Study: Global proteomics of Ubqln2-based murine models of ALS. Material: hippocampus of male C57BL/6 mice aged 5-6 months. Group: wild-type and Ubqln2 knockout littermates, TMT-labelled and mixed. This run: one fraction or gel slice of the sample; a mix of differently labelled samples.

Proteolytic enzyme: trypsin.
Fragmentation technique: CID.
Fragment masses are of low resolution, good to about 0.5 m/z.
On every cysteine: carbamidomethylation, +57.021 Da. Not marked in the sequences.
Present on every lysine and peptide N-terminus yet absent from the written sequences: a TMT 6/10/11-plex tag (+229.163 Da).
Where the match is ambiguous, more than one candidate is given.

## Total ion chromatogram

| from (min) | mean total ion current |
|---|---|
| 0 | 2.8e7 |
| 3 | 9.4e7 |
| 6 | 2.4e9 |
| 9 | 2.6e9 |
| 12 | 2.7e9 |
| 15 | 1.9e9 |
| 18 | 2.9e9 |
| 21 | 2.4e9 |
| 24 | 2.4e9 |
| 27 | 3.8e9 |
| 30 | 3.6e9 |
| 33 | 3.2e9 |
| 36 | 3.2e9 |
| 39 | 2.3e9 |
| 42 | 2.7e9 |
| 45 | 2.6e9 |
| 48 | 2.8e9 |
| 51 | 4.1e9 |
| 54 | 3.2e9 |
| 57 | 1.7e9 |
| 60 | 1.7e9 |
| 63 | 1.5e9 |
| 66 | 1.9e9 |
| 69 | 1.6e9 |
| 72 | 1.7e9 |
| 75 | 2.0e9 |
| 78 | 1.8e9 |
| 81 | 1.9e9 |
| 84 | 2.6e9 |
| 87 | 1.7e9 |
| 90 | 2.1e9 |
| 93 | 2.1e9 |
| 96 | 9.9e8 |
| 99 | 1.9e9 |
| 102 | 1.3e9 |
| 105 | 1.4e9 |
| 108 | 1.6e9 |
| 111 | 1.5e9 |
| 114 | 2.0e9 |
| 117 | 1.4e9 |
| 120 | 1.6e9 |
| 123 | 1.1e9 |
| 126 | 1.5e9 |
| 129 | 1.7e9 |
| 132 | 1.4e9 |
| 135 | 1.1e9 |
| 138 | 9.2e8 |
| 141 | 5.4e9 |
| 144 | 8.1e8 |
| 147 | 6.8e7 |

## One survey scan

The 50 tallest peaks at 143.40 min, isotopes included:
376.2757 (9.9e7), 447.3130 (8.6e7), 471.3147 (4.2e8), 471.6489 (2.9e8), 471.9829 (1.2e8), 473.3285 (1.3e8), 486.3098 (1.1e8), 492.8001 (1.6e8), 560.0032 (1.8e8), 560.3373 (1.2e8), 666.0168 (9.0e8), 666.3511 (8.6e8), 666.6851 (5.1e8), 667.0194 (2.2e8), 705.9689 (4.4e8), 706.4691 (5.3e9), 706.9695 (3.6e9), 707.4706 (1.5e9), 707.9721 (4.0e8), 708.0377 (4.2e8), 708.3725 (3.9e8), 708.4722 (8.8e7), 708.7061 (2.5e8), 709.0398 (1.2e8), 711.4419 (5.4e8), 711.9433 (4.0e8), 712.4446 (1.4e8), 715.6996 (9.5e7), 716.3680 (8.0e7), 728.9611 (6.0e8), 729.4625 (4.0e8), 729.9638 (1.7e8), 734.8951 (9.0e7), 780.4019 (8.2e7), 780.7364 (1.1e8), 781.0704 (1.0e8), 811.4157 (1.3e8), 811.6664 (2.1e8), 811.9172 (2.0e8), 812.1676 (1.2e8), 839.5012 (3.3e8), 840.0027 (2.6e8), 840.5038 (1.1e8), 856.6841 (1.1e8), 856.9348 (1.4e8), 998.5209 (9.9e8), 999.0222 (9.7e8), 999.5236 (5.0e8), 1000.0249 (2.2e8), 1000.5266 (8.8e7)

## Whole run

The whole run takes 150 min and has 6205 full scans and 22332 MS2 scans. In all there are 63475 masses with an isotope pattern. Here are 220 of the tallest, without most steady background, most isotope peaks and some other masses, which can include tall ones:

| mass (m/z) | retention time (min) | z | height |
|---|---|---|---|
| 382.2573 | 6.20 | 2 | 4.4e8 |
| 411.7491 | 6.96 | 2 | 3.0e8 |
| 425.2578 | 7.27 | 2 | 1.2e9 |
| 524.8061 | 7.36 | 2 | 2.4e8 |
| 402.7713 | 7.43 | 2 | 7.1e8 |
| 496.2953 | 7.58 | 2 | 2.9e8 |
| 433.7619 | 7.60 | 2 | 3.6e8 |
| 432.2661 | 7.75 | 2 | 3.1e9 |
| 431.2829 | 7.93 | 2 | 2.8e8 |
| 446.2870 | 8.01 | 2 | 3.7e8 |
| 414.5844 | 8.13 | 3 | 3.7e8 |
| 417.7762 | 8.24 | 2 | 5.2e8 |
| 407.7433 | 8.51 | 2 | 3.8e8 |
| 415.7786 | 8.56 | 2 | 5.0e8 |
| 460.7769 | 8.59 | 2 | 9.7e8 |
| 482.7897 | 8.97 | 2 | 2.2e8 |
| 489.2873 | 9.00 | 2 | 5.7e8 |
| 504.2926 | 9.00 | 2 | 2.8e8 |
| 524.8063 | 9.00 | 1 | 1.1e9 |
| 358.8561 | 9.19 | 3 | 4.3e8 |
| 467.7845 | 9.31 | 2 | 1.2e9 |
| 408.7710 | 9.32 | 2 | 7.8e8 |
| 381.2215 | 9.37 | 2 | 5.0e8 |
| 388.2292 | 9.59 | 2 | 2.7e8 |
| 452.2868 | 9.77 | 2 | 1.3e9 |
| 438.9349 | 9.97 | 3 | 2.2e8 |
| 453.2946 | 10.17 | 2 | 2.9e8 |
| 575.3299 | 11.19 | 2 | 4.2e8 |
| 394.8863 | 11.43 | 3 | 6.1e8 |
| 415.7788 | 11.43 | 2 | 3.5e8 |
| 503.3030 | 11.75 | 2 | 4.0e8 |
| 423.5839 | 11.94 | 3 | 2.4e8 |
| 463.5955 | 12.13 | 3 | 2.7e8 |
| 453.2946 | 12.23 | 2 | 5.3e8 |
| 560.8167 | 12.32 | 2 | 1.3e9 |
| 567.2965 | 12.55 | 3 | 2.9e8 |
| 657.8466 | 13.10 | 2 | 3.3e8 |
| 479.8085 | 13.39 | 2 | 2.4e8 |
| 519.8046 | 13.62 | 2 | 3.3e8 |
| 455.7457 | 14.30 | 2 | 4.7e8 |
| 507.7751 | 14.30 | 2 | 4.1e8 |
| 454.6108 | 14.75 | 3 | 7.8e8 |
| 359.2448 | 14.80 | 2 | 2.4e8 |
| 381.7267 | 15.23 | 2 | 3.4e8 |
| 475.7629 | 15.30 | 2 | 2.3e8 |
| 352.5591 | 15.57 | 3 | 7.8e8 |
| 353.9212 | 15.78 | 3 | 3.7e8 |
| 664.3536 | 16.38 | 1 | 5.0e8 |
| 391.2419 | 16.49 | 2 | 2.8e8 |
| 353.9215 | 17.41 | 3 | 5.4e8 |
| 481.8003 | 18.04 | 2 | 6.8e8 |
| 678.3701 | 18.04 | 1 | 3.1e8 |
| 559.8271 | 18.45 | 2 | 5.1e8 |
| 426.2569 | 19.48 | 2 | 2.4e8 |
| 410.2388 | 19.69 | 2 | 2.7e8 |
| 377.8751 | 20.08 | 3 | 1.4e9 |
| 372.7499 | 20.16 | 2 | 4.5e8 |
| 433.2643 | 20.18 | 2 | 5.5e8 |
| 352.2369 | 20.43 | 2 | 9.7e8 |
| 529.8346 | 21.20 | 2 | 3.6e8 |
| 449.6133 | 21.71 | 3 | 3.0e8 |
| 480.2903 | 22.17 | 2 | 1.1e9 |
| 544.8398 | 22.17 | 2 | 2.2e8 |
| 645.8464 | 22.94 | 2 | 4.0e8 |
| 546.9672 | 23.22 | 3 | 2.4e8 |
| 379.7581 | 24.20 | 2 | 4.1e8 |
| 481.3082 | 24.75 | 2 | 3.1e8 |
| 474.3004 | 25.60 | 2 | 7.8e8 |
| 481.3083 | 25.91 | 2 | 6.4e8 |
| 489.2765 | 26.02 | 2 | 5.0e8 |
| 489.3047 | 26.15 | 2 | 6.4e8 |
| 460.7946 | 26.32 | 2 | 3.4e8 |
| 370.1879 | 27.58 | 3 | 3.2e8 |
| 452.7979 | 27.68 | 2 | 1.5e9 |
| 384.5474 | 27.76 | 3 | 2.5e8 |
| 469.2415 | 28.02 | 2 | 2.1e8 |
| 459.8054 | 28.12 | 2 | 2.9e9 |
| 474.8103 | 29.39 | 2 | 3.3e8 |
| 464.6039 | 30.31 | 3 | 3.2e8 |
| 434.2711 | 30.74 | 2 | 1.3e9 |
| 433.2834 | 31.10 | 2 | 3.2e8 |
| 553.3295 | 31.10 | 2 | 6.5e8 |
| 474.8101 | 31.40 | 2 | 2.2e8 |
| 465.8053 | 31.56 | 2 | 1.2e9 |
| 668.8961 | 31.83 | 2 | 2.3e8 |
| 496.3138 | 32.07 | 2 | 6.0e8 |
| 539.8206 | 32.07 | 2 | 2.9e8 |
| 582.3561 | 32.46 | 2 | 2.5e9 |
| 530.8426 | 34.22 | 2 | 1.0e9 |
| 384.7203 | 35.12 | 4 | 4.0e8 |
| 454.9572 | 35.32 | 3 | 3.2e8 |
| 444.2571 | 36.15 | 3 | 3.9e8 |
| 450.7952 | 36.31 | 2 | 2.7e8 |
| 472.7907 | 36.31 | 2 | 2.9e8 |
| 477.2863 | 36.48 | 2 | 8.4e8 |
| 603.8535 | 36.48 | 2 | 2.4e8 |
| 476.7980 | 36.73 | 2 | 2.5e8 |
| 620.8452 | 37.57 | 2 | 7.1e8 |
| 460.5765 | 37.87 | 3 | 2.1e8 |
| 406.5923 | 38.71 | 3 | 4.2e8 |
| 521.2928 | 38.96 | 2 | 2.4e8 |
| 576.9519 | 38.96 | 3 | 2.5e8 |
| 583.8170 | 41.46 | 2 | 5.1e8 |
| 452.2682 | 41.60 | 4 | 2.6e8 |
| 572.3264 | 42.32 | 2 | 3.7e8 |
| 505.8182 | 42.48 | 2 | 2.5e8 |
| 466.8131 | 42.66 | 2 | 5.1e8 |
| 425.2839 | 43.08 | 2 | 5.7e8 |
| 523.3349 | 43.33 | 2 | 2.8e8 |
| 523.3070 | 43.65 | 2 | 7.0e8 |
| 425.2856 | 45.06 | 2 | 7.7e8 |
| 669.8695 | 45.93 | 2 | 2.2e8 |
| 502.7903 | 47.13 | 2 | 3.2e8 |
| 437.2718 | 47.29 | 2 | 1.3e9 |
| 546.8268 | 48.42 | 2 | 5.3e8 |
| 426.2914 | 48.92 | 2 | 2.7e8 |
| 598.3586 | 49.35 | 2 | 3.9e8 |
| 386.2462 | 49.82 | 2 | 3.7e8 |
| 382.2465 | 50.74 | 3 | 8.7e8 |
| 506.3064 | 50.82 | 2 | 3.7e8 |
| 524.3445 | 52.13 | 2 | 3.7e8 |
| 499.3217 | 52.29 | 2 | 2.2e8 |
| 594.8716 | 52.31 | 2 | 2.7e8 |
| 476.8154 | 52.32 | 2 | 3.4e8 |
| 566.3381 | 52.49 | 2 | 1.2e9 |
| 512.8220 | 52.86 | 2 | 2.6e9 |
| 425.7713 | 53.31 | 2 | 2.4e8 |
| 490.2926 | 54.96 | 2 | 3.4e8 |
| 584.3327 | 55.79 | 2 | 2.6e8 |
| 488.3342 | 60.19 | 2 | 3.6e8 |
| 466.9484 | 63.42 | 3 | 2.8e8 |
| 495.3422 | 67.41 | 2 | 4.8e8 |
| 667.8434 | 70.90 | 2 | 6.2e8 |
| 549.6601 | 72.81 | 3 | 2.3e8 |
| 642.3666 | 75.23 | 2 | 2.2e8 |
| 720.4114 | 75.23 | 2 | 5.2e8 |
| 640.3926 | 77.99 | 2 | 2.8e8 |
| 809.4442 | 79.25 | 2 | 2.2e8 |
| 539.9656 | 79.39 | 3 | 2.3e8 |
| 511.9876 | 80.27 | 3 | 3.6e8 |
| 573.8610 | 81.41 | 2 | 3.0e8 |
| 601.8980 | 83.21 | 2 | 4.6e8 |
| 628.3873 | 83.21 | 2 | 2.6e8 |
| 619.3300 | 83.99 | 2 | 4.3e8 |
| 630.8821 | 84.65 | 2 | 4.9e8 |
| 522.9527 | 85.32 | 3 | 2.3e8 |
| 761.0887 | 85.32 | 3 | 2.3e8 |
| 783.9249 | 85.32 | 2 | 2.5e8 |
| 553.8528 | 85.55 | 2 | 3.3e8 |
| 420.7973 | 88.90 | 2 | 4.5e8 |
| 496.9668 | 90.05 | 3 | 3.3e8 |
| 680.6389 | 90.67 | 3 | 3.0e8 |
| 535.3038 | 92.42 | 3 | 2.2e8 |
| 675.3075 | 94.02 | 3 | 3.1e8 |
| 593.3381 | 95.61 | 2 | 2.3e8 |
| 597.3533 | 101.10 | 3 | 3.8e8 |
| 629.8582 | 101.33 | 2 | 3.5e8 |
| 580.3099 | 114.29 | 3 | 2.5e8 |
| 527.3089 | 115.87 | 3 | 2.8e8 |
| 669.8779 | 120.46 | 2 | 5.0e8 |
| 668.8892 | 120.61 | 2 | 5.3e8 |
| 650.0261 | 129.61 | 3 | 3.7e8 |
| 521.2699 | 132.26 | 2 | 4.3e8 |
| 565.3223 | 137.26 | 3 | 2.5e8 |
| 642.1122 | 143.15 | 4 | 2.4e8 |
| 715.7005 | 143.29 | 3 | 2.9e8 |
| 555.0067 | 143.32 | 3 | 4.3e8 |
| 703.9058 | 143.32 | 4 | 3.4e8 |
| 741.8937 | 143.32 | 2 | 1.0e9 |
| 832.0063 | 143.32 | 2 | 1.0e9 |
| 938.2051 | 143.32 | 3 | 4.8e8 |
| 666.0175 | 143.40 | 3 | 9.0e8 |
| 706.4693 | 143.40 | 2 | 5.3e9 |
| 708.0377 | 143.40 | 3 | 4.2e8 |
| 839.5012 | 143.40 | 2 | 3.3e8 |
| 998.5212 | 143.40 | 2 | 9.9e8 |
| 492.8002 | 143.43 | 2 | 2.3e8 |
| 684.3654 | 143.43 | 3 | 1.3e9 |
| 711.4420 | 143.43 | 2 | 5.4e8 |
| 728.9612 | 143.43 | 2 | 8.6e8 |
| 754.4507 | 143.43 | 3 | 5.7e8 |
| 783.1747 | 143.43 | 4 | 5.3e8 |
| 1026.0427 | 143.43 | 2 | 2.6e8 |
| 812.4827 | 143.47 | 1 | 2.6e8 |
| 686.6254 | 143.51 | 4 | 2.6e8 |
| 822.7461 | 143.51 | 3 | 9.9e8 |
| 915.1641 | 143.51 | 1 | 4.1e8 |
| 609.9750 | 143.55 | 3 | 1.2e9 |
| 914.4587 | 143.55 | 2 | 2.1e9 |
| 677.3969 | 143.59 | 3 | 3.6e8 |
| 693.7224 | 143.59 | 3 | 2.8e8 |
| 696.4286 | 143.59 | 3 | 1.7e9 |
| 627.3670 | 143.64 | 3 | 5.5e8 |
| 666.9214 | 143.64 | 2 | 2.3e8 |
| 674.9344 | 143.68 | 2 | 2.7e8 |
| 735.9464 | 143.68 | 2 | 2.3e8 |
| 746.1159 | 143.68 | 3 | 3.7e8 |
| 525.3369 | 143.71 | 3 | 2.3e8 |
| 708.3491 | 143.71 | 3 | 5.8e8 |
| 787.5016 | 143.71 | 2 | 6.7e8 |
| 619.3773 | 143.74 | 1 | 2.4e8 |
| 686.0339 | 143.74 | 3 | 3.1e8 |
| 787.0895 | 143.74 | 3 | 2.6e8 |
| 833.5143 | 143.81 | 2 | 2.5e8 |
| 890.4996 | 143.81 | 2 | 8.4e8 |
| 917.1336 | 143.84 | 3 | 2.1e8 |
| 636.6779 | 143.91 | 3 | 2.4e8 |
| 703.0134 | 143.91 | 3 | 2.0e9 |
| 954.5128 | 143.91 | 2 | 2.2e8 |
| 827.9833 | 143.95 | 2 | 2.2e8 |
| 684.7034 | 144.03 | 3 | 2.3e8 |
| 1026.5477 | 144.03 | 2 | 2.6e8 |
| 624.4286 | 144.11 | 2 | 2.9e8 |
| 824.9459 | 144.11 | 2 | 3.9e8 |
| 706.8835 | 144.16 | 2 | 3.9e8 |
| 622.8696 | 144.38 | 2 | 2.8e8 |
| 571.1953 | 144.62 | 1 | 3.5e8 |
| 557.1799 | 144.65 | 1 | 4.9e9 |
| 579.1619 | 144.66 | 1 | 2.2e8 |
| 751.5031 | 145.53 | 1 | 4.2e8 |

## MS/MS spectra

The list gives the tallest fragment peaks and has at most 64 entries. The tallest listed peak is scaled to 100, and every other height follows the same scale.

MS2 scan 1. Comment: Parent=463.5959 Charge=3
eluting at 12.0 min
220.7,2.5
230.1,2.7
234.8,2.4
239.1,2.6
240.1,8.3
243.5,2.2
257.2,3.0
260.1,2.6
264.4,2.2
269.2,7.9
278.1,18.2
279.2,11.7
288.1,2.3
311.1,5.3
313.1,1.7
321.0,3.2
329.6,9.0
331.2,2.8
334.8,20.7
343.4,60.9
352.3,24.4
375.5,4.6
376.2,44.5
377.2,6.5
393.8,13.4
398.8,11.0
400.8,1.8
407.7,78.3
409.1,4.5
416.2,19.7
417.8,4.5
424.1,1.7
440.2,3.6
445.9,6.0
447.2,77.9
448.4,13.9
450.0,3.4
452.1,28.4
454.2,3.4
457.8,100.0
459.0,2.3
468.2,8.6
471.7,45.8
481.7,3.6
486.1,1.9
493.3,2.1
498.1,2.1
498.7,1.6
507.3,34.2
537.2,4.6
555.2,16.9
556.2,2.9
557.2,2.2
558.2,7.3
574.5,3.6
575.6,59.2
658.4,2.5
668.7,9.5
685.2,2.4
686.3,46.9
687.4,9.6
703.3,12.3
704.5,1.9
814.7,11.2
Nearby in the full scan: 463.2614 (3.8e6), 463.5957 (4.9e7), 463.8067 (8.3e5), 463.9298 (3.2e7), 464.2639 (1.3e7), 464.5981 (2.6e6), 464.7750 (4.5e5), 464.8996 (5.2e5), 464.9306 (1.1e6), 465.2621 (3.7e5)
Putative peptide: THSMQQAK
Posterior probability: 0.99
Next best: none close
Protein: Oxidation resistance protein 1 (Oxr1, Q4KMM3)
Assigned peaks: 376.2 -> y1, 447.2 -> y2, 288.1 -> y3^2, 703.3 -> y4, 352.3 -> y4^2, 417.8 -> y5^2, 331.2 -> b1, 468.2 -> b2, 555.2 -> b3, 278.1 -> b3^2, 686.3 -> b4, 343.4 -> b4^2, 407.7 -> b5^2, 471.7 -> b6^2, 507.3 -> b7^2, 558.2 -> y3-NH3, 537.2 -> b3-H2O, 334.8 -> b4-H2O^2, 398.8 -> b5-H2O^2, 440.2 -> a2, 457.8 -> parent-H2O^3, 377.2 -> y1 13C, 448.4 -> y2 13C, 556.2 -> b3 13C, 687.4 -> b4 13C, 704.5 -> y4 13C

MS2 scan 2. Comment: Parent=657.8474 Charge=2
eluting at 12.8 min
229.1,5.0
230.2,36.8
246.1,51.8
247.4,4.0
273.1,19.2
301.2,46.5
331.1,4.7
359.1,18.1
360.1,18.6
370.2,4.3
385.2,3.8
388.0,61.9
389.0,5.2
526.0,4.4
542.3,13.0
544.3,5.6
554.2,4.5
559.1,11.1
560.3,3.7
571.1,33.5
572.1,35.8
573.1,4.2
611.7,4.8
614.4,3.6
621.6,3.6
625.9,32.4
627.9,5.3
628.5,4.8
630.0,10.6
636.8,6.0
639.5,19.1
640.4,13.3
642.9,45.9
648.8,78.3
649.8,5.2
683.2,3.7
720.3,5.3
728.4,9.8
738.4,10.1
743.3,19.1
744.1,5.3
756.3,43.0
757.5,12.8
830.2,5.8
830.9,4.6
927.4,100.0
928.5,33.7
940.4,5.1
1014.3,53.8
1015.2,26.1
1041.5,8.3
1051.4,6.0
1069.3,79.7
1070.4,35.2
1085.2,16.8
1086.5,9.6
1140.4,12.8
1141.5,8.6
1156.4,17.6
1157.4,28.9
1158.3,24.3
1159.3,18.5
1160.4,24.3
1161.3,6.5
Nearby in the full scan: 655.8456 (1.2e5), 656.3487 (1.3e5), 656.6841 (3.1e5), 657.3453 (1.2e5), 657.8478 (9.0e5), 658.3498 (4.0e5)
Putative peptide: ASPSPSPSEAR
Posterior probability: 0.99
Next best: none close
Protein: Proline-rich transmembrane protein 2 (Prrt2, E9PUL5)
Assigned peaks: 246.1 -> y2, 559.1 -> y5, 743.3 -> y7, 830.2 -> y8, 927.4 -> y9, 1014.3 -> y10, 301.2 -> b1, 388.0 -> b2, 572.1 -> b4, 756.3 -> b6, 940.4 -> b8, 1069.3 -> b9, 1140.4 -> b10, 229.1 -> y2-NH3, 542.3 -> y5-NH3, 370.2 -> b2-H2O, 554.2 -> b4-H2O, 738.4 -> b6-H2O, 1051.4 -> b9-H2O, 273.1 -> a1, 360.1 -> a2, 544.3 -> a4, 728.4 -> a6, 1041.5 -> a9, 648.8 -> parent-H2O^2, 389.0 -> b2 13C, 573.1 -> b4 13C, 744.1 -> y7 13C, 757.5 -> b6 13C, 928.5 -> y9 13C, 1015.2 -> y10 13C, 1070.4 -> b9 13C, 1141.5 -> b10 13C

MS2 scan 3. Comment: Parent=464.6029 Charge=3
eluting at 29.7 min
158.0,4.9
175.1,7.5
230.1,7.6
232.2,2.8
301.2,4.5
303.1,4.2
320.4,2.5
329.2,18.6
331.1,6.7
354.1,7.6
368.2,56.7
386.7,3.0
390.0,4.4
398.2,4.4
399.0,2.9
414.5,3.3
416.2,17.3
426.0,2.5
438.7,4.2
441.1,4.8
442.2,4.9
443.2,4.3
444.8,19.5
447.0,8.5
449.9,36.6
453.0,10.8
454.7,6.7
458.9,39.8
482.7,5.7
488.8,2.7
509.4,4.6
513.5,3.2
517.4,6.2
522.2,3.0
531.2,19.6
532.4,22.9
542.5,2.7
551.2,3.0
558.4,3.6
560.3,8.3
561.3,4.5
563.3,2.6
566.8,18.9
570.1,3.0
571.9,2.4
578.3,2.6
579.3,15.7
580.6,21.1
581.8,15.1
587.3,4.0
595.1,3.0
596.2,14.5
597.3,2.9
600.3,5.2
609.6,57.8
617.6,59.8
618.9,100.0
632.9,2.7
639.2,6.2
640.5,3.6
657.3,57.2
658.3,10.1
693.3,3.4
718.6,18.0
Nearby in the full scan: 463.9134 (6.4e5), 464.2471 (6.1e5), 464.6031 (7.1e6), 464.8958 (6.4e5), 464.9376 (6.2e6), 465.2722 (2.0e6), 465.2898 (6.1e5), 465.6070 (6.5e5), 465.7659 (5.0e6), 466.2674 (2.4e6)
Putative peptide: VSYRPTQVGR
Posterior probability: 0.99
Next best: none close
Protein: Tenascin-R (Tnr, Q8BYI9)
Assigned peaks: 175.1 -> y1, 232.2 -> y2, 331.1 -> y3, 560.3 -> y5, 657.3 -> y6, 532.4 -> y9^2, 416.2 -> b2, 579.3 -> b3, 368.2 -> b4^2, 531.2 -> b7^2, 580.6 -> b8^2, 609.6 -> b9^2, 301.2 -> a1, 329.2 -> b1 or y6^2, 458.9 -> parent-H2O^3, 658.3 -> y6 13C

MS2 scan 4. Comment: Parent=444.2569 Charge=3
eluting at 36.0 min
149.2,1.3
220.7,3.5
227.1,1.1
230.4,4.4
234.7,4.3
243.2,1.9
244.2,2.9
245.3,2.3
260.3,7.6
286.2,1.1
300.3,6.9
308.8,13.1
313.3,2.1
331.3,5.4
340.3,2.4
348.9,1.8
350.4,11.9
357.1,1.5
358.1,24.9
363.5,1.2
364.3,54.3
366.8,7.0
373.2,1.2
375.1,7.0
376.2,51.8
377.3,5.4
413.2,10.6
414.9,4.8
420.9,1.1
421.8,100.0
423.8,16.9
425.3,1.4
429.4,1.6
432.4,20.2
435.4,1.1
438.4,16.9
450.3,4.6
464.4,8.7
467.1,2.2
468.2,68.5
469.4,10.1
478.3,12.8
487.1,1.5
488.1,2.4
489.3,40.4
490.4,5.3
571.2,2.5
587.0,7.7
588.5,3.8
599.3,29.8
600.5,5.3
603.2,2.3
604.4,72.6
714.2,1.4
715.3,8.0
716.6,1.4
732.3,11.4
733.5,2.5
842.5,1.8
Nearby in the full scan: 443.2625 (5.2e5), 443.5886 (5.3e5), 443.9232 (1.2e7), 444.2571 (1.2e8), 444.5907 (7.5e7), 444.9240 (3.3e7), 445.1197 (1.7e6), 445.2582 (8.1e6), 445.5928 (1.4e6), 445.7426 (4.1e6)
Putative peptide: THMQDLK
Posterior probability: 0.99
Next best: none close
Protein: Septin-4 (Septin4, P28661) (or a close relative)
Assigned peaks: 376.2 -> y1, 489.3 -> y2, 604.4 -> y3, 732.3 -> y4, 366.8 -> y4^2, 432.4 -> y5^2, 468.2 -> b2, 234.7 -> b2^2, 599.3 -> b3, 364.3 -> b4^2, 421.8 -> b5^2, 478.3 -> b6^2, 715.3 -> y4-NH3, 450.3 -> b2-H2O, 571.2 -> a3, 413.2 -> b5-NH3^2 or b5-H2O^2, 438.4 -> parent-H2O^3, 377.3 -> y1 13C, 469.4 -> b2 13C, 490.4 -> y2 13C, 600.5 -> b3 13C, 733.5 -> y4 13C

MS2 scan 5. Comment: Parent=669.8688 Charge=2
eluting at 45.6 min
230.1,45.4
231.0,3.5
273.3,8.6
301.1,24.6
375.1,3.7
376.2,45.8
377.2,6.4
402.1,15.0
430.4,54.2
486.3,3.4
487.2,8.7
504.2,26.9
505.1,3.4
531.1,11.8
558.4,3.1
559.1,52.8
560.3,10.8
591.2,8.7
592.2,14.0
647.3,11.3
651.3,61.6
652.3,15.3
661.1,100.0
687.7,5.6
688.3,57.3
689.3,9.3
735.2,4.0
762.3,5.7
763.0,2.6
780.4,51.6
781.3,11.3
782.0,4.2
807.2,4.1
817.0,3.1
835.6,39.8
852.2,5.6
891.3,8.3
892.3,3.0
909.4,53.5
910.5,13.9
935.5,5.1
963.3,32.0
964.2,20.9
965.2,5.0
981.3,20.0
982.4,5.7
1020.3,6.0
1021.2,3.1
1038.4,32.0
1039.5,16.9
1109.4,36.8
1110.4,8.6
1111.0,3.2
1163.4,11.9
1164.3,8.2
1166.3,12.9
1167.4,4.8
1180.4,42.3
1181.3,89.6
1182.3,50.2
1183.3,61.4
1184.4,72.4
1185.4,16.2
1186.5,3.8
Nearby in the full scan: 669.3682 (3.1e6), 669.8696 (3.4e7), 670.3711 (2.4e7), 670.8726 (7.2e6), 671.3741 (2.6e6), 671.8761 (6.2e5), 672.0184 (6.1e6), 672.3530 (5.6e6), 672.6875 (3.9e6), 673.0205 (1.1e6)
Putative peptide: AEEEFQK
Posterior probability: 0.99
Next best: none close
Protein: Amphiphysin (Amph, Q7TQF7) (or a close relative)
Assigned peaks: 376.2 -> y1, 504.2 -> y2, 651.3 -> y3, 780.4 -> y4, 909.4 -> y5, 1038.4 -> y6, 301.1 -> b1, 430.4 -> b2, 559.1 -> b3, 688.3 -> b4, 963.3 -> b6, 486.3 -> y2-H2O, 487.2 -> y2-NH3, 762.3 -> y4-H2O, 891.3 -> y5-H2O, 1020.3 -> y6-H2O, 273.3 -> a1, 402.1 -> a2, 531.1 -> a3, 935.5 -> a6, 661.1 -> parent-H2O^2, 377.2 -> y1 13C, 505.1 -> y2 13C, 652.3 -> y3 13C, 689.3 -> b4 13C, 781.3 -> y4 13C, 910.5 -> y5 13C, 964.2 -> b6 13C, 1021.2 -> y6-H2O 13C, 1039.5 -> y6 13C

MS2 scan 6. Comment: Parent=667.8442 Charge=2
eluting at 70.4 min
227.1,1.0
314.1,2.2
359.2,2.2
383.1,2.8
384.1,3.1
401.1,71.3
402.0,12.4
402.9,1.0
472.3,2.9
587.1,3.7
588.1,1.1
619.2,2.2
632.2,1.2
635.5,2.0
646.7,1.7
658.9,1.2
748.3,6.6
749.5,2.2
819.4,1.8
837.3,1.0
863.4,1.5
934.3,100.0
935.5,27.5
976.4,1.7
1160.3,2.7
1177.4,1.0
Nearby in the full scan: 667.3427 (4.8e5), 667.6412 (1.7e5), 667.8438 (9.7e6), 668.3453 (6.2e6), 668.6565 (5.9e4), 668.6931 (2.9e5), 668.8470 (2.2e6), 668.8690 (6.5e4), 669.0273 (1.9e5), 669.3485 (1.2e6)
Putative peptide: ELFEADPER
Posterior probability: 0.99
Next best: none close
Protein: Glucose-6-phosphate isomerase (Gpi, P06745)
Assigned peaks: 401.1 -> y3, 587.1 -> y5, 359.2 -> b1, 472.3 -> b2, 619.2 -> b3, 748.3 -> b4, 819.4 -> b5, 934.3 -> b6, 1160.3 -> b8, 383.1 -> y3-H2O, 384.1 -> y3-NH3, 402.0 -> y3 13C, 588.1 -> y5 13C, 935.5 -> b6 13C

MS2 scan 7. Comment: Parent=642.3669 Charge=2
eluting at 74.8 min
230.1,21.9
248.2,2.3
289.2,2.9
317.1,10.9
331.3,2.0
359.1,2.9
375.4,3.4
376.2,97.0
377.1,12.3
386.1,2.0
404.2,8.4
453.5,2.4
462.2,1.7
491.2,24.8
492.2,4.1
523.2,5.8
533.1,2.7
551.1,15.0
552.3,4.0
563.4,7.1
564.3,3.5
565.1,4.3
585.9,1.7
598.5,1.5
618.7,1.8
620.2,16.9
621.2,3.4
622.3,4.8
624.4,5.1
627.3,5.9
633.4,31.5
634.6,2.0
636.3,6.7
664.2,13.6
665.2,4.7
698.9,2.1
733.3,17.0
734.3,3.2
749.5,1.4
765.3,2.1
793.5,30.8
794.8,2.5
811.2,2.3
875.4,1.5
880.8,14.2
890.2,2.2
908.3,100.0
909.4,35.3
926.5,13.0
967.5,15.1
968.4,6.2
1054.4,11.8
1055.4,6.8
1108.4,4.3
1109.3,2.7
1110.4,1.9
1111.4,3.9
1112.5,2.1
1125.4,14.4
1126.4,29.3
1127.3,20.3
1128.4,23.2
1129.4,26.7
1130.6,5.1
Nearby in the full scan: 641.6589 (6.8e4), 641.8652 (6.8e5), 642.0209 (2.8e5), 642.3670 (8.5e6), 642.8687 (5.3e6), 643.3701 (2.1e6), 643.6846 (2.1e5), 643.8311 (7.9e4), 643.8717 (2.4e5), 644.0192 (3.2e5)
Putative peptide: SSFLEDK
Posterior probability: 0.99
Next best: none close
Protein: Microtubule-associated protein 1A (Map1a, Q9QYR6)
Assigned peaks: 491.2 -> y2, 620.2 -> y3, 733.3 -> y4, 967.5 -> y6, 317.1 -> b1, 404.2 -> b2, 551.1 -> b3, 664.2 -> b4, 793.5 -> b5, 908.3 -> b6, 359.1 -> y1-NH3, 386.1 -> b2-H2O, 533.1 -> b3-H2O, 289.2 -> a1, 523.2 -> a3, 636.3 -> a4, 765.3 -> a5, 376.2 -> y1 or a2, 633.4 -> parent-H2O^2, 492.2 -> y2 13C, 552.3 -> b3 13C, 621.2 -> y3 13C, 665.2 -> b4 13C, 734.3 -> y4 13C, 909.4 -> b6 13C, 968.4 -> y6 13C

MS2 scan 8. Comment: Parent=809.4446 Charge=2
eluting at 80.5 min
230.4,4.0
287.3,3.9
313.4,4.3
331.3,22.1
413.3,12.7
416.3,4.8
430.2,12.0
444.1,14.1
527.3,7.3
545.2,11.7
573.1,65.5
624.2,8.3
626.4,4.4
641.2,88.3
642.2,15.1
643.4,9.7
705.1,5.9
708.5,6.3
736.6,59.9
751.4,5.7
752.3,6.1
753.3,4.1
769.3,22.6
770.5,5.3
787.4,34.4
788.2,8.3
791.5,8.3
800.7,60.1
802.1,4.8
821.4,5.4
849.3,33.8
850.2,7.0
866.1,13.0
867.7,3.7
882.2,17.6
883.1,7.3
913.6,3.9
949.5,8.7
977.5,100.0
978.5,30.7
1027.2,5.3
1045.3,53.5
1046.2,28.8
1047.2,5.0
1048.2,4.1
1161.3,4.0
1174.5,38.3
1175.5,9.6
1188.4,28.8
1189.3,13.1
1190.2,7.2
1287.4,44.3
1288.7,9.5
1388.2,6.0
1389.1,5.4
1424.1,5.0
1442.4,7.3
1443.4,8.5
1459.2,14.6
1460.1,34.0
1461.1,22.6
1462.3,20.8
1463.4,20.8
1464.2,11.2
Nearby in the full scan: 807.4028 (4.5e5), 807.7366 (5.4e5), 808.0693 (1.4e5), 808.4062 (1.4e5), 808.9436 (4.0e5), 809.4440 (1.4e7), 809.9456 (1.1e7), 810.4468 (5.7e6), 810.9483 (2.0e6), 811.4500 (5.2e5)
Putative peptide: TIEYLQPNPASR
Posterior probability: 0.99
Next best: none close
Protein: Endophilin-A1 (Sh3gl2, Q62420) (or a close relative)
Assigned peaks: 430.2 -> y4, 641.2 -> y6, 769.3 -> y7, 882.2 -> y8, 1045.3 -> y9, 1174.5 -> y10, 1287.4 -> y11, 331.3 -> b1, 444.1 -> b2, 573.1 -> b3, 849.3 -> b5, 977.5 -> b6, 1188.4 -> b8, 1443.4 -> b11, 527.3 -> y5-NH3, 624.2 -> y6-NH3, 751.4 -> y7-H2O, 752.3 -> y7-NH3, 416.3 -> a2, 545.2 -> a3, 821.4 -> a5, 800.7 -> parent-H2O^2, 642.2 -> y6 13C, 850.2 -> b5 13C, 883.1 -> y8 13C, 978.5 -> b6 13C, 1046.2 -> y9 13C, 1175.5 -> y10 13C, 1189.3 -> b8 13C

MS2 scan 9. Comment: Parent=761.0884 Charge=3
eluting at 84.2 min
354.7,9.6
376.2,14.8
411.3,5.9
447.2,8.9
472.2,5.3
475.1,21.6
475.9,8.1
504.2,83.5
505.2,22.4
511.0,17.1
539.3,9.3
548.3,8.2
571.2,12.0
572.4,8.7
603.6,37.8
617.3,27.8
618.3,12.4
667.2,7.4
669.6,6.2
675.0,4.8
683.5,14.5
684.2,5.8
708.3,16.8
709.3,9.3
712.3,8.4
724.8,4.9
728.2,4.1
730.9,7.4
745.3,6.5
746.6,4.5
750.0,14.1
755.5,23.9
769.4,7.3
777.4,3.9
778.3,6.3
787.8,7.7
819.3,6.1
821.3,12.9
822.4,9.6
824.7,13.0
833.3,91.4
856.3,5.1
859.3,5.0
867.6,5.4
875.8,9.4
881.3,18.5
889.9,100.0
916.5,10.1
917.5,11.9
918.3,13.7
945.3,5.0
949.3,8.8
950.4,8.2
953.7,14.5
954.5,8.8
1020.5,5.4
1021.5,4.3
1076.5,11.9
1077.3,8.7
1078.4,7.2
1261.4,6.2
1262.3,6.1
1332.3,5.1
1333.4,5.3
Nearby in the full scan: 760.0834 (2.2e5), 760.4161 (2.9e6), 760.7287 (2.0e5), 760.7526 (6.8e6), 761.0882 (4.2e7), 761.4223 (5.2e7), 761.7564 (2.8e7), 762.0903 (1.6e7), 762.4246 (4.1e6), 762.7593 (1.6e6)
Putative peptide: EIVHIQAGQCGNQIGAK
Posterior probability: 0.50
Next best: EIVHLQAGQCGNQIGAK, probability 0.50
These differ only by I and L, which have the same mass.
Protein: Tubulin beta-5 chain (Tubb5, P99024) (or a close relative)
Assigned peaks under the best match: 376.2 -> y1, 447.2 -> y2, 504.2 -> y3, 617.3 -> y4, 745.3 -> y5, 859.3 -> y6, 916.5 -> y7, 1076.5 -> y8, 730.9 -> y12^2, 787.8 -> y13^2, 472.2 -> b2, 708.3 -> b4, 354.7 -> b4^2, 821.3 -> b5, 411.3 -> b5^2, 1020.5 -> b7, 511.0 -> b7^2, 603.6 -> b9^2, 683.5 -> b10^2, 712.3 -> b11^2, 833.3 -> b13^2, 889.9 -> b14^2, 918.3 -> b15^2, 953.7 -> b16^2, 539.3 -> b8^2 or y8^2, 571.2 -> b3 or y14^3, 505.2 -> y3 13C, 618.3 -> y4 13C, 709.3 -> b4 13C, 1021.5 -> b7 13C, 1077.3 -> y8 13C

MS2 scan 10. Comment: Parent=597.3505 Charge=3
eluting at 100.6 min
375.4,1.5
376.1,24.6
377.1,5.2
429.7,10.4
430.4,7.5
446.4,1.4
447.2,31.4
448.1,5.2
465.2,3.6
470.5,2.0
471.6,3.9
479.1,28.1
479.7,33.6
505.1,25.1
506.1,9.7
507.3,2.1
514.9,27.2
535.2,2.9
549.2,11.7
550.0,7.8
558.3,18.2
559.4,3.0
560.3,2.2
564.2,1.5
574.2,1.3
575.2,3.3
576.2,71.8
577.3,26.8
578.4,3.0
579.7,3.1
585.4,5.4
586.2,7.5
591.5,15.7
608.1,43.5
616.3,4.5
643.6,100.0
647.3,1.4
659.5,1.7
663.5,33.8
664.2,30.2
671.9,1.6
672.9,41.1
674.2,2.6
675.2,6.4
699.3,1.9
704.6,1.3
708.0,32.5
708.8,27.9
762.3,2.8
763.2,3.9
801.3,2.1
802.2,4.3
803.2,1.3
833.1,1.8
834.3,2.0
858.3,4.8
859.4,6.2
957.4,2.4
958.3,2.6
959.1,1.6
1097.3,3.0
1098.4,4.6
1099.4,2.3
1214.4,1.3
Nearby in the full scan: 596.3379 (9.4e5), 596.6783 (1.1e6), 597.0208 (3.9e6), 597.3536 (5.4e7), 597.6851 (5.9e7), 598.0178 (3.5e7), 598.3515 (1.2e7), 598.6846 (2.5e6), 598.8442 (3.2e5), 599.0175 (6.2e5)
Putative peptide: TSGVVQGVASVAEK
Posterior probability: 0.99
Next best: none close
Protein: Beta-synuclein (Sncb, Q91ZZ3)
Assigned peaks: 376.1 -> y1, 505.1 -> y2, 576.2 -> y3, 675.2 -> y4, 762.3 -> y5, 574.2 -> b4, 801.3 -> b6, 858.3 -> b7, 429.7 -> b7^2, 957.4 -> b8, 479.7 -> b8^2, 514.9 -> b9^2, 558.3 -> b10^2, 608.1 -> b11^2, 643.6 -> b12^2, 708.0 -> b13^2, 1098.4 -> b10-NH3, 549.2 -> b10-H2O^2, 447.2 -> a3, 591.5 -> parent-H2O^3, 377.1 -> y1 13C, 506.1 -> y2 13C, 577.3 -> y3 13C, 1099.4 -> b10-NH3 13C

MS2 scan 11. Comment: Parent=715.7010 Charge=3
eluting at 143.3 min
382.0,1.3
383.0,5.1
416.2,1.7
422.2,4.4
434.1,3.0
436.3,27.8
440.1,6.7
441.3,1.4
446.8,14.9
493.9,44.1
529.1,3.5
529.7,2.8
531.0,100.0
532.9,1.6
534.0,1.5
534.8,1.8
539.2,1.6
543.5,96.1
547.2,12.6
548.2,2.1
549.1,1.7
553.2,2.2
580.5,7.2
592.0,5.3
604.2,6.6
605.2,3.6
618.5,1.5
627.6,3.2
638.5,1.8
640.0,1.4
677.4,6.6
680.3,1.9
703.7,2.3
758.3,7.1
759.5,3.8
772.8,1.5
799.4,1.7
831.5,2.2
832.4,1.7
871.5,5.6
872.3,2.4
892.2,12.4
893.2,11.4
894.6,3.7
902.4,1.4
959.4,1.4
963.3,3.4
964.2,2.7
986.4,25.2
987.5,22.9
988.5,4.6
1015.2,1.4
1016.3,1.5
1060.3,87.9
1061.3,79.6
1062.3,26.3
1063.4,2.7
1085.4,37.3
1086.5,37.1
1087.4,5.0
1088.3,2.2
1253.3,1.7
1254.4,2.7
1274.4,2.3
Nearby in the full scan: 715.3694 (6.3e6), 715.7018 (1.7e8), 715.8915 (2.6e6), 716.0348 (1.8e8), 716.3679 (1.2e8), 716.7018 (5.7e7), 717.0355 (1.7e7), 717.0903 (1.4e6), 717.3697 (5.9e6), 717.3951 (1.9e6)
Putative peptide: GFIGPGIDVPAPDMSTGER
Posterior probability: 0.99
Next best: none close
Protein: Glutamate dehydrogenase 1, mitochondrial (Glud1, P26443)
Assigned peaks: 892.2 -> y8, 446.8 -> y8^2, 963.3 -> y9, 1060.3 -> y10, 531.0 -> y10^2, 1274.4 -> y12, 434.1 -> b2, 547.2 -> b3, 604.2 -> b4, 758.3 -> b6, 871.5 -> b7, 436.3 -> b7^2, 986.4 -> b8, 493.9 -> b8^2, 1085.4 -> b9, 543.5 -> b9^2, 548.2 -> b3 13C, 759.5 -> b6 13C, 872.3 -> b7 13C

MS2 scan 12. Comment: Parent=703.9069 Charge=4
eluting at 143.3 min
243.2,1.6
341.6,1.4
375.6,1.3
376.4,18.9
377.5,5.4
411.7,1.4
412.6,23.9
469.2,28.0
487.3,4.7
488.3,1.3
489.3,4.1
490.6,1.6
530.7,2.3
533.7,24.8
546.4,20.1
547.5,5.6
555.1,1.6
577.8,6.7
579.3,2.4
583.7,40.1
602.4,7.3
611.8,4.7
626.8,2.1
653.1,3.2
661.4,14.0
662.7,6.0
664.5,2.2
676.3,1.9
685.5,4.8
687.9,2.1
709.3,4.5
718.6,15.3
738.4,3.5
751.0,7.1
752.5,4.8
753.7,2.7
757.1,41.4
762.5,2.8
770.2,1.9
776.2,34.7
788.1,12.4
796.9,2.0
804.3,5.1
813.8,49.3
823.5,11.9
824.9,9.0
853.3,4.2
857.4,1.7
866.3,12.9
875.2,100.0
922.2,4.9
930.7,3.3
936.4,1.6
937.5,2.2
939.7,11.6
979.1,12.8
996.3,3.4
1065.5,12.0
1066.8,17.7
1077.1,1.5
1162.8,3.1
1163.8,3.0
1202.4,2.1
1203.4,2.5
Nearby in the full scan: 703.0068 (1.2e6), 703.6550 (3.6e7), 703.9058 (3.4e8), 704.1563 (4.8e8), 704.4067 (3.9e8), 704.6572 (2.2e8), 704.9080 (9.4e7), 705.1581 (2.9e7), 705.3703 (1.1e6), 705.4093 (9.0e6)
Putative peptide: GSLPPAALEPQTTVIHNPVDGIK
Posterior probability: 0.99
Next best: none close
Protein: Calcium/calmodulin-dependent protein kinase type II subunit beta (Camk2b, P28652)
Assigned peaks: 376.4 -> y1, 489.3 -> y2, 546.4 -> y3, 661.4 -> y4, 583.7 -> y14^3, 1066.8 -> y18^2, 776.2 -> y20^3, 813.8 -> y21^3, 487.3 -> b3, 752.5 -> b6, 823.5 -> b7, 412.6 -> b7^2, 377.5 -> y1 13C, 488.3 -> b3 13C, 547.5 -> y3 13C

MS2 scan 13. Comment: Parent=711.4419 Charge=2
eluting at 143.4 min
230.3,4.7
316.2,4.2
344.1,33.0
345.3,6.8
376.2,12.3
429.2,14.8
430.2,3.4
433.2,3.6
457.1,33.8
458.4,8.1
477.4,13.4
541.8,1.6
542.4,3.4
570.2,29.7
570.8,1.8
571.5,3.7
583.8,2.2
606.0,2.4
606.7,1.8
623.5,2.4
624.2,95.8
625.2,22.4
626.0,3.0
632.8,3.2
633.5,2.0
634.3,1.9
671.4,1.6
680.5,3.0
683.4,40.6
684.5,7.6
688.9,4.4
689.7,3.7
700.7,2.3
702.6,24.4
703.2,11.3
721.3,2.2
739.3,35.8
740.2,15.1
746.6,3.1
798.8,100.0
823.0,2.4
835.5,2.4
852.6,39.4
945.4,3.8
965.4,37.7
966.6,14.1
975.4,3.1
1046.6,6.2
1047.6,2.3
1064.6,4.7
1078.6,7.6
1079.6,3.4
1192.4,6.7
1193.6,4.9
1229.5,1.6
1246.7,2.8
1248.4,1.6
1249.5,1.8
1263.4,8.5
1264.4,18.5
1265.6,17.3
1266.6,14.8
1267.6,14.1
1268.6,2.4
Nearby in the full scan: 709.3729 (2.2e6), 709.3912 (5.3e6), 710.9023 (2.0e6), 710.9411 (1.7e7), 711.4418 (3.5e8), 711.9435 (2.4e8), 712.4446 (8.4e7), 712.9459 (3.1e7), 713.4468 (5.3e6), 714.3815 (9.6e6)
Putative peptide: NILIDFTK
Posterior probability: 0.99
Next best: none close
Protein: Hexokinase-1 (Hk1, P17710) (or a close relative)
Assigned peaks: 376.2 -> y1, 477.4 -> y2, 624.2 -> y3, 739.3 -> y4, 852.6 -> y5, 965.4 -> y6, 1078.6 -> y7, 344.1 -> b1, 457.1 -> b2, 570.2 -> b3, 683.4 -> b4, 945.4 -> b6, 1046.6 -> b7, 721.3 -> y4-H2O, 835.5 -> y5-NH3, 316.2 -> a1, 429.2 -> a2, 542.4 -> a3, 702.6 -> parent-H2O^2, 703.2 -> parent-NH3^2, 625.2 -> y3 13C, 684.5 -> b4 13C, 740.2 -> y4 13C, 966.6 -> y6 13C, 1047.6 -> b7 13C, 1079.6 -> y7 13C

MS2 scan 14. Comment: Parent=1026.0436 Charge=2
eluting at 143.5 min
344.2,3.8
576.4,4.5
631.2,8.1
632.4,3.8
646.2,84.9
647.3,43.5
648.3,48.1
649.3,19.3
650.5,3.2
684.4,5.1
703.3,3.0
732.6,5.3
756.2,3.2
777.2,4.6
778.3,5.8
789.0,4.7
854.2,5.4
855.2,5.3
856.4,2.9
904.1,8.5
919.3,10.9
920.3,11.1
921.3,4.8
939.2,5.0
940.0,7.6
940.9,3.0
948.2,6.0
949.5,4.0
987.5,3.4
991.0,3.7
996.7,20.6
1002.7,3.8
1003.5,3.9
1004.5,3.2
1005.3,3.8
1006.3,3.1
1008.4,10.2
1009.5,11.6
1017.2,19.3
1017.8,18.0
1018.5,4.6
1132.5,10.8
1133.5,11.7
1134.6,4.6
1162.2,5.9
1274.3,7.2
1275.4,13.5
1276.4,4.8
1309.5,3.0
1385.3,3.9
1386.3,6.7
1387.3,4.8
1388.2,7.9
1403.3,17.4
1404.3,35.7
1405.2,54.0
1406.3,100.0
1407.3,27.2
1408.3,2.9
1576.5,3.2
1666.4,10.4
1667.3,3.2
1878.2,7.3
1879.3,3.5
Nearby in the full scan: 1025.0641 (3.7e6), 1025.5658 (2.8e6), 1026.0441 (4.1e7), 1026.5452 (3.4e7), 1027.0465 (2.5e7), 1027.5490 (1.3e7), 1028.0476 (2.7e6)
Putative peptide: RFDEILEASDGIMVAR
Posterior probability: 0.90
Next best: none close
Protein: Pyruvate kinase PKM (Pkm, P52480)
Assigned peaks: 646.2 -> y6, 919.3 -> y9, 1403.3 -> y13, 648.3 -> b3, 777.2 -> b4, 1003.5 -> b6, 1132.5 -> b7, 1405.2 -> b10, 631.2 -> b3-NH3, 1017.2 -> parent-H2O^2, 1017.8 -> parent-NH3^2, 632.4 -> b3-NH3 13C, 647.3 -> y6 13C, 649.3 -> b3 13C

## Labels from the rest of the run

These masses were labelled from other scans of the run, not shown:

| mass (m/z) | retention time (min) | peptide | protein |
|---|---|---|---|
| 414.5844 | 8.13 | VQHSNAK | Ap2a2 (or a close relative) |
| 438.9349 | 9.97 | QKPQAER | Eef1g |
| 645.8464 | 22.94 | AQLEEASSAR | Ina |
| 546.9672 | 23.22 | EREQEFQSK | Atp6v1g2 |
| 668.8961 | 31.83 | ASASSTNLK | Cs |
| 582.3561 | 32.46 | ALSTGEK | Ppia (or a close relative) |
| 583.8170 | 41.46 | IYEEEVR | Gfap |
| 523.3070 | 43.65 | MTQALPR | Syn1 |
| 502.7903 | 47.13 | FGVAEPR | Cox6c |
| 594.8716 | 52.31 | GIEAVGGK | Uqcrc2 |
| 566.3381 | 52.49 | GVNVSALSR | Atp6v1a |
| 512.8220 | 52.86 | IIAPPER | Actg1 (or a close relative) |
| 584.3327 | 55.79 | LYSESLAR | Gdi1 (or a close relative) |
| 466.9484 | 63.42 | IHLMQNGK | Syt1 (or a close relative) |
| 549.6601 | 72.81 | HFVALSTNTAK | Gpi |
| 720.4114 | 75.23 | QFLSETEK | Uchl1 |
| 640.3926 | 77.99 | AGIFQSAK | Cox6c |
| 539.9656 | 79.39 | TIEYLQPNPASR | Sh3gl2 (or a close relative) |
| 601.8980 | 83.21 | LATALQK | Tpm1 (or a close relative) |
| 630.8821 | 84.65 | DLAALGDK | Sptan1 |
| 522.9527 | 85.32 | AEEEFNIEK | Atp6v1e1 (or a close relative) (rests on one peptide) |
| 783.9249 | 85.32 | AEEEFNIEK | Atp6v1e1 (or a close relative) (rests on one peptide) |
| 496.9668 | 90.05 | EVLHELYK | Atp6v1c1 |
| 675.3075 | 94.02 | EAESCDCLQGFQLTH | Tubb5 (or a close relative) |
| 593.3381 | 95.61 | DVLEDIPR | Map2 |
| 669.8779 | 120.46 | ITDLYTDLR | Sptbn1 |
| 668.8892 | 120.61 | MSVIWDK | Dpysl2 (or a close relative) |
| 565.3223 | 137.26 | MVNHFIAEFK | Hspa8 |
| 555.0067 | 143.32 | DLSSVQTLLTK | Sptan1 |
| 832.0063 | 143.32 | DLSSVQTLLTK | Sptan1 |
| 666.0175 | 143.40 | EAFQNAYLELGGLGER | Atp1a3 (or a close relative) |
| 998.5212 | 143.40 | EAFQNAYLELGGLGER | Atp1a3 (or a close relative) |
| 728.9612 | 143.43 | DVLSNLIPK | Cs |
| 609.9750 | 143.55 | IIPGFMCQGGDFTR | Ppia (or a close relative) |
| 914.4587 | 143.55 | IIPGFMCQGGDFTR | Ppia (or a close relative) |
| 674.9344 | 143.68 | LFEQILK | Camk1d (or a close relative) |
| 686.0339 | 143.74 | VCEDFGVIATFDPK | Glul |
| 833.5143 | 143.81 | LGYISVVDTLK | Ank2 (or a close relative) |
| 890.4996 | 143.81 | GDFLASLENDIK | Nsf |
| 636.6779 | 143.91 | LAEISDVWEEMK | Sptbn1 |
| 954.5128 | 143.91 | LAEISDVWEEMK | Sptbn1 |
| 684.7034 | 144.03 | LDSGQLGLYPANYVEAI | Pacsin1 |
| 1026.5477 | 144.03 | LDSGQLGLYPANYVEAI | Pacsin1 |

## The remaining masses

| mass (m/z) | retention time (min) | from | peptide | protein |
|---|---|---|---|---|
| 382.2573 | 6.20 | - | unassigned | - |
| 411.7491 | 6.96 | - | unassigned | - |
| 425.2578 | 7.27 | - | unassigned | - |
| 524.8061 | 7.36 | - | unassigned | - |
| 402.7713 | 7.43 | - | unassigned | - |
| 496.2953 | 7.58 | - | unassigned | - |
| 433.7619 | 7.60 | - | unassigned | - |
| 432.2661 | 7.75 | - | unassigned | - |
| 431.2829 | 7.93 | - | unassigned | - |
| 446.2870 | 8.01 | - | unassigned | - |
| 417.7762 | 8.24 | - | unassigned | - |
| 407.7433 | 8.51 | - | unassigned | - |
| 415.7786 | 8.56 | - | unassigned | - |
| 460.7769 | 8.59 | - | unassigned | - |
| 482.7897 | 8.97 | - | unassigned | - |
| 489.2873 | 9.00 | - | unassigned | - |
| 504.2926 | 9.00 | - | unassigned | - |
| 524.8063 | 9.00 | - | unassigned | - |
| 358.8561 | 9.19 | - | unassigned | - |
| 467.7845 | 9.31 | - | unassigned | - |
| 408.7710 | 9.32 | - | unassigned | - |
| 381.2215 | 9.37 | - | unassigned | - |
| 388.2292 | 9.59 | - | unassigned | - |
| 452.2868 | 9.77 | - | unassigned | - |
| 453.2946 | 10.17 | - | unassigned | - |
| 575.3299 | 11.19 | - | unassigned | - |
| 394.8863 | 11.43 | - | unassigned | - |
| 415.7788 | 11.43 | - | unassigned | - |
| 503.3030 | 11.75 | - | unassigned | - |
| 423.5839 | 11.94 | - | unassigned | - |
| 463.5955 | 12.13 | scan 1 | THSMQQAK | Oxr1 |
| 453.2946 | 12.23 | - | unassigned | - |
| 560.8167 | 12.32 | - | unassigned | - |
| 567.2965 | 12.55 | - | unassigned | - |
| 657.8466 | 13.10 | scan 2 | ASPSPSPSEAR | Prrt2 |
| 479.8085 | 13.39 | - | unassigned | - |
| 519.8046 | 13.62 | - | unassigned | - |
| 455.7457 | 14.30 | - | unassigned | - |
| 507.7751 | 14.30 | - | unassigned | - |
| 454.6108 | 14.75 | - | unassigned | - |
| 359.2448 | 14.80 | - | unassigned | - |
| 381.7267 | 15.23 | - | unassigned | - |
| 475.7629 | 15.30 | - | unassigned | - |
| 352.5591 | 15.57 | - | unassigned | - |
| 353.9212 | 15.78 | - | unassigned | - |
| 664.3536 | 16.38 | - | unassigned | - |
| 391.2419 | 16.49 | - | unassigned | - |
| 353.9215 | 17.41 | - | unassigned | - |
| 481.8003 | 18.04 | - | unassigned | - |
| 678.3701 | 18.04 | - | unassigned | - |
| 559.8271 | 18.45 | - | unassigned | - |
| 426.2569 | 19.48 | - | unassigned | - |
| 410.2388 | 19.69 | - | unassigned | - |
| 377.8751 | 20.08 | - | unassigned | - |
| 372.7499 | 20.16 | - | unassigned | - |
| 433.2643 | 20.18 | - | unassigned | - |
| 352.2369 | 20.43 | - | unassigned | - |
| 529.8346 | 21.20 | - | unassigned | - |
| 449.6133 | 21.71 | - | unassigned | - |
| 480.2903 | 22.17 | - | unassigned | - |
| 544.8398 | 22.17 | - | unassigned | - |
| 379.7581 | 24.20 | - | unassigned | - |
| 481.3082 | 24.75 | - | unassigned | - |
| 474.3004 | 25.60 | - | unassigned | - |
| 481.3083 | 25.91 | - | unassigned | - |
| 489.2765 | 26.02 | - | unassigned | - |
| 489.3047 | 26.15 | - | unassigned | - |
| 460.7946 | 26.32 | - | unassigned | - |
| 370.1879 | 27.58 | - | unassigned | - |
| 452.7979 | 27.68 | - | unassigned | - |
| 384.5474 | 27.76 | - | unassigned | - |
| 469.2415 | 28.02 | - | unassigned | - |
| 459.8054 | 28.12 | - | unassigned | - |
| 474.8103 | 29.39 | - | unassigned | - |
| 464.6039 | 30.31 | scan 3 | VSYRPTQVGR | Tnr |
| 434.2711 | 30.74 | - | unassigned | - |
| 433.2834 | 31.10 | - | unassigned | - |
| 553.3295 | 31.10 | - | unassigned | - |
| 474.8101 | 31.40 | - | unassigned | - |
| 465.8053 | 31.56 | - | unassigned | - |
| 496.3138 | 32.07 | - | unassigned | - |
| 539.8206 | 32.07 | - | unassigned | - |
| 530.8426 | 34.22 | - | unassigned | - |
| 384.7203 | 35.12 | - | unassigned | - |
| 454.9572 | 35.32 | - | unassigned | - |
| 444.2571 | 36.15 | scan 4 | THMQDLK | Septin4 (or a close relative) |
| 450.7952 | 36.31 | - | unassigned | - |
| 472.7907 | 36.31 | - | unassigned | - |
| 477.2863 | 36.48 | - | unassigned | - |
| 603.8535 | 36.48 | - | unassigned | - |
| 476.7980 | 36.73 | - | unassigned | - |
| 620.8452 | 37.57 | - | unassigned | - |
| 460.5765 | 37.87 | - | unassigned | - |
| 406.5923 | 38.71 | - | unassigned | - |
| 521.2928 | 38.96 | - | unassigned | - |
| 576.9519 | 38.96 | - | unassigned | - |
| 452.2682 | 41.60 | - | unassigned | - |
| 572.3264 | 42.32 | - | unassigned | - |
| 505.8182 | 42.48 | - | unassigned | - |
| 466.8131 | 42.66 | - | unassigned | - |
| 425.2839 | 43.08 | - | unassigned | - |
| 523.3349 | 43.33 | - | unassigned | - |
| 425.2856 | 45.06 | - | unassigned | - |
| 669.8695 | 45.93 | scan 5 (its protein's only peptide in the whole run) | AEEEFQK | Amph (or a close relative) (rests on one peptide) |
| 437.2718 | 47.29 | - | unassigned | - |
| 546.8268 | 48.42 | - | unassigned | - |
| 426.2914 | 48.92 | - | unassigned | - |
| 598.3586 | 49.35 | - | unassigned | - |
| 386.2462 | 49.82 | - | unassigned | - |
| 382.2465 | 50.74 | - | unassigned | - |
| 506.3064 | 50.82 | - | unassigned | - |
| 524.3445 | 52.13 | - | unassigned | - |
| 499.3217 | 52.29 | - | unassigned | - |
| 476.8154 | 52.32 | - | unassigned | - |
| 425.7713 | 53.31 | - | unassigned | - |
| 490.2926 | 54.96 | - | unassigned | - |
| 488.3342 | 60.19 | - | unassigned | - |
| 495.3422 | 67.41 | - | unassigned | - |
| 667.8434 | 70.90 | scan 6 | ELFEADPER | Gpi |
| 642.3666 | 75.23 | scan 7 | SSFLEDK | Map1a |
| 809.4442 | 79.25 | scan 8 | TIEYLQPNPASR | Sh3gl2 (or a close relative) |
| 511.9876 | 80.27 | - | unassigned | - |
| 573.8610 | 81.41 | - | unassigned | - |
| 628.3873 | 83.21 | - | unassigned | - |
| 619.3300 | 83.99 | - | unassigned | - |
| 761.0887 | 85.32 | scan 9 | EIVHIQAGQCGNQIGAK (I or L uncertain) | Tubb5 (or a close relative) |
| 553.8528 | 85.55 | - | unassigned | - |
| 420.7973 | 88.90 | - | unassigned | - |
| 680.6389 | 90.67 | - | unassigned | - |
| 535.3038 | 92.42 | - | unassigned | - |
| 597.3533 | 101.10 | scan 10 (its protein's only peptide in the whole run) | TSGVVQGVASVAEK | Sncb (rests on one peptide) |
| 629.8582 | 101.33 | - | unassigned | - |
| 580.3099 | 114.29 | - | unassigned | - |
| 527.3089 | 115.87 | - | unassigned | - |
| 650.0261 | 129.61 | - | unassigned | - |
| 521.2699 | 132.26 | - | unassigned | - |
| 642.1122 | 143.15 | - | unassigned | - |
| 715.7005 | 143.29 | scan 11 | GFIGPGIDVPAPDMSTGER | Glud1 |
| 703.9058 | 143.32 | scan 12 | GSLPPAALEPQTTVIHNPVDGIK | Camk2b |
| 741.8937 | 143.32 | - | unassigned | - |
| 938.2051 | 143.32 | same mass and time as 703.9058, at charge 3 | GSLPPAALEPQTTVIHNPVDGIK | Camk2b |
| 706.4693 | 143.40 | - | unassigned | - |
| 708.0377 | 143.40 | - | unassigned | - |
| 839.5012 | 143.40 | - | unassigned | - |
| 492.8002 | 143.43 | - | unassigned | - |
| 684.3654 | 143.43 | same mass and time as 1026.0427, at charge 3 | RFDEILEASDGIMVAR | Pkm |
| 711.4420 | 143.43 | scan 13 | NILIDFTK | Hk1 (or a close relative) |
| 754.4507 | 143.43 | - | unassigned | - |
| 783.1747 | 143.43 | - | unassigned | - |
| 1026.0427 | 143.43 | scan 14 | RFDEILEASDGIMVAR | Pkm |
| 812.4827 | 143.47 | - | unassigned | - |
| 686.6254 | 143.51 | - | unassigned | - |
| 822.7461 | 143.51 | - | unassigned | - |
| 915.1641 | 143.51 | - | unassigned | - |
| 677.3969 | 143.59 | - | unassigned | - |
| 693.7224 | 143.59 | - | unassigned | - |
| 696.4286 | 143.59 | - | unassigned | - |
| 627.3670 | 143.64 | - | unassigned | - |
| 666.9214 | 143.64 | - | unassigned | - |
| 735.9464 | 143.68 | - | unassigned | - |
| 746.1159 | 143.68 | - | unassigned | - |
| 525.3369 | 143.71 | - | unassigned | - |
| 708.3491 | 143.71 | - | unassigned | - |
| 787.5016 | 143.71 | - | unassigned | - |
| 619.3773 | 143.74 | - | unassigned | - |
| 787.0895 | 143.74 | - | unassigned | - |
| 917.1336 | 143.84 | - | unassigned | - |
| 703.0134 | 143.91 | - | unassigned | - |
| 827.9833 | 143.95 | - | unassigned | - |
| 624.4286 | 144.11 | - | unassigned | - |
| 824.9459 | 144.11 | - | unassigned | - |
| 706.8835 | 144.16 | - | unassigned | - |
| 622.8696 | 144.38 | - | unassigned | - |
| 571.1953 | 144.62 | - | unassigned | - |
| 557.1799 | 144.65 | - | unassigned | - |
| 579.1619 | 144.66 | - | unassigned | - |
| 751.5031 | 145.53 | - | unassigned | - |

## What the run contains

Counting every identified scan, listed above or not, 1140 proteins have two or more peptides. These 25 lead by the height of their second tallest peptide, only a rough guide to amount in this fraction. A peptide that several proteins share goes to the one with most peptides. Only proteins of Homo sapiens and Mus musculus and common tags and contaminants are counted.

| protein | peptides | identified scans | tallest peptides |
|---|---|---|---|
| Peptidyl-prolyl cis-trans isomerase A (Ppia, P17742) | 4 | 24 | 2.5e9 2.1e9 2.4e7 |
| Actin, cytoplasmic 2 (Actg1, P63260) | 12 | 22 | 2.6e9 1.3e9 1.8e8 |
| Spectrin alpha chain, non-erythrocytic 1 (Sptan1, P16546) | 21 | 38 | 1.0e9 4.9e8 1.3e8 |
| Synaptotagmin-1 (Syt1, P46096) | 6 | 29 | 3.2e8 2.8e8 9.3e7 |
| Cytochrome c oxidase subunit 6C (Cox6c, Q9CPQ1) | 2 | 4 | 3.2e8 2.8e8 |
| Tubulin beta-5 chain (Tubb5, P99024) (or a close relative) | 10 | 18 | 3.1e8 2.3e8 9.7e7 |
| Citrate synthase, mitochondrial (Cs, Q9CZU6) | 5 | 7 | 8.6e8 2.3e8 1.4e8 |
| Glucose-6-phosphate isomerase (Gpi, P06745) | 2 | 6 | 6.2e8 2.3e8 |
| Spectrin beta chain, non-erythrocytic 1 (Sptbn1, Q62261) | 23 | 33 | 5.0e8 2.2e8 1.7e8 |
| Oxidation resistance protein 1 (Oxr1, Q4KMM3) | 7 | 13 | 2.7e8 2.0e8 4.8e6 |
| Microtubule-associated protein 2 (Map2, P20357) | 15 | 24 | 2.3e8 1.8e8 1.3e8 |
| Synaptic vesicle glycoprotein 2A (Sv2a, Q9JIS5) | 3 | 5 | 2.1e8 1.6e8 1.4e8 |
| Brain acid soluble protein 1 (Basp1, Q91XV3) | 6 | 14 | 1.8e8 1.5e8 2.3e7 |
| Annexin A5 (Anxa5, P48036) | 2 | 2 | 1.6e8 1.5e8 |
| Synapsin-1 (Syn1, O88935) | 10 | 18 | 7.0e8 1.4e8 6.1e7 |
| Calcium/calmodulin-dependent protein kinase type II subunit beta (Camk2b, P28652) | 6 | 8 | 3.4e8 1.3e8 1.3e7 |
| Serine/threonine-protein phosphatase 2A 65 kDa regulatory subunit A alpha isoform (Ppp2r1a, Q76MZ3) | 2 | 6 | 1.9e8 1.2e8 |
| Heat shock 70 kDa protein 12A (Hspa12a, Q8K0U4) | 3 | 5 | 1.6e8 1.2e8 2.0e7 |
| Pyruvate kinase PKM (Pkm, P52480) | 5 | 15 | 2.6e8 1.1e8 2.8e7 |
| Aspartate aminotransferase, mitochondrial (Got2, P05202) | 2 | 5 | 2.0e8 1.1e8 |
| Spectrin beta chain (Sptbn2, Q68FG2) | 11 | 19 | 1.5e8 1.0e8 7.3e7 |
| Microtubule-associated protein 1A (Map1a, Q9QYR6) | 10 | 15 | 2.2e8 1.0e8 5.2e7 |
| Tenascin-R (Tnr, Q8BYI9) | 4 | 4 | 3.2e8 1.0e8 6.0e7 |
| ATP-dependent 6-phosphofructokinase, muscle type (Pfkm, P47857) | 3 | 4 | 1.6e8 1.0e8 2.1e6 |
| Cytochrome b-c1 complex subunit 2, mitochondrial (Uqcrc2, Q9DB77) | 5 | 5 | 2.7e8 9.6e7 5.3e6 |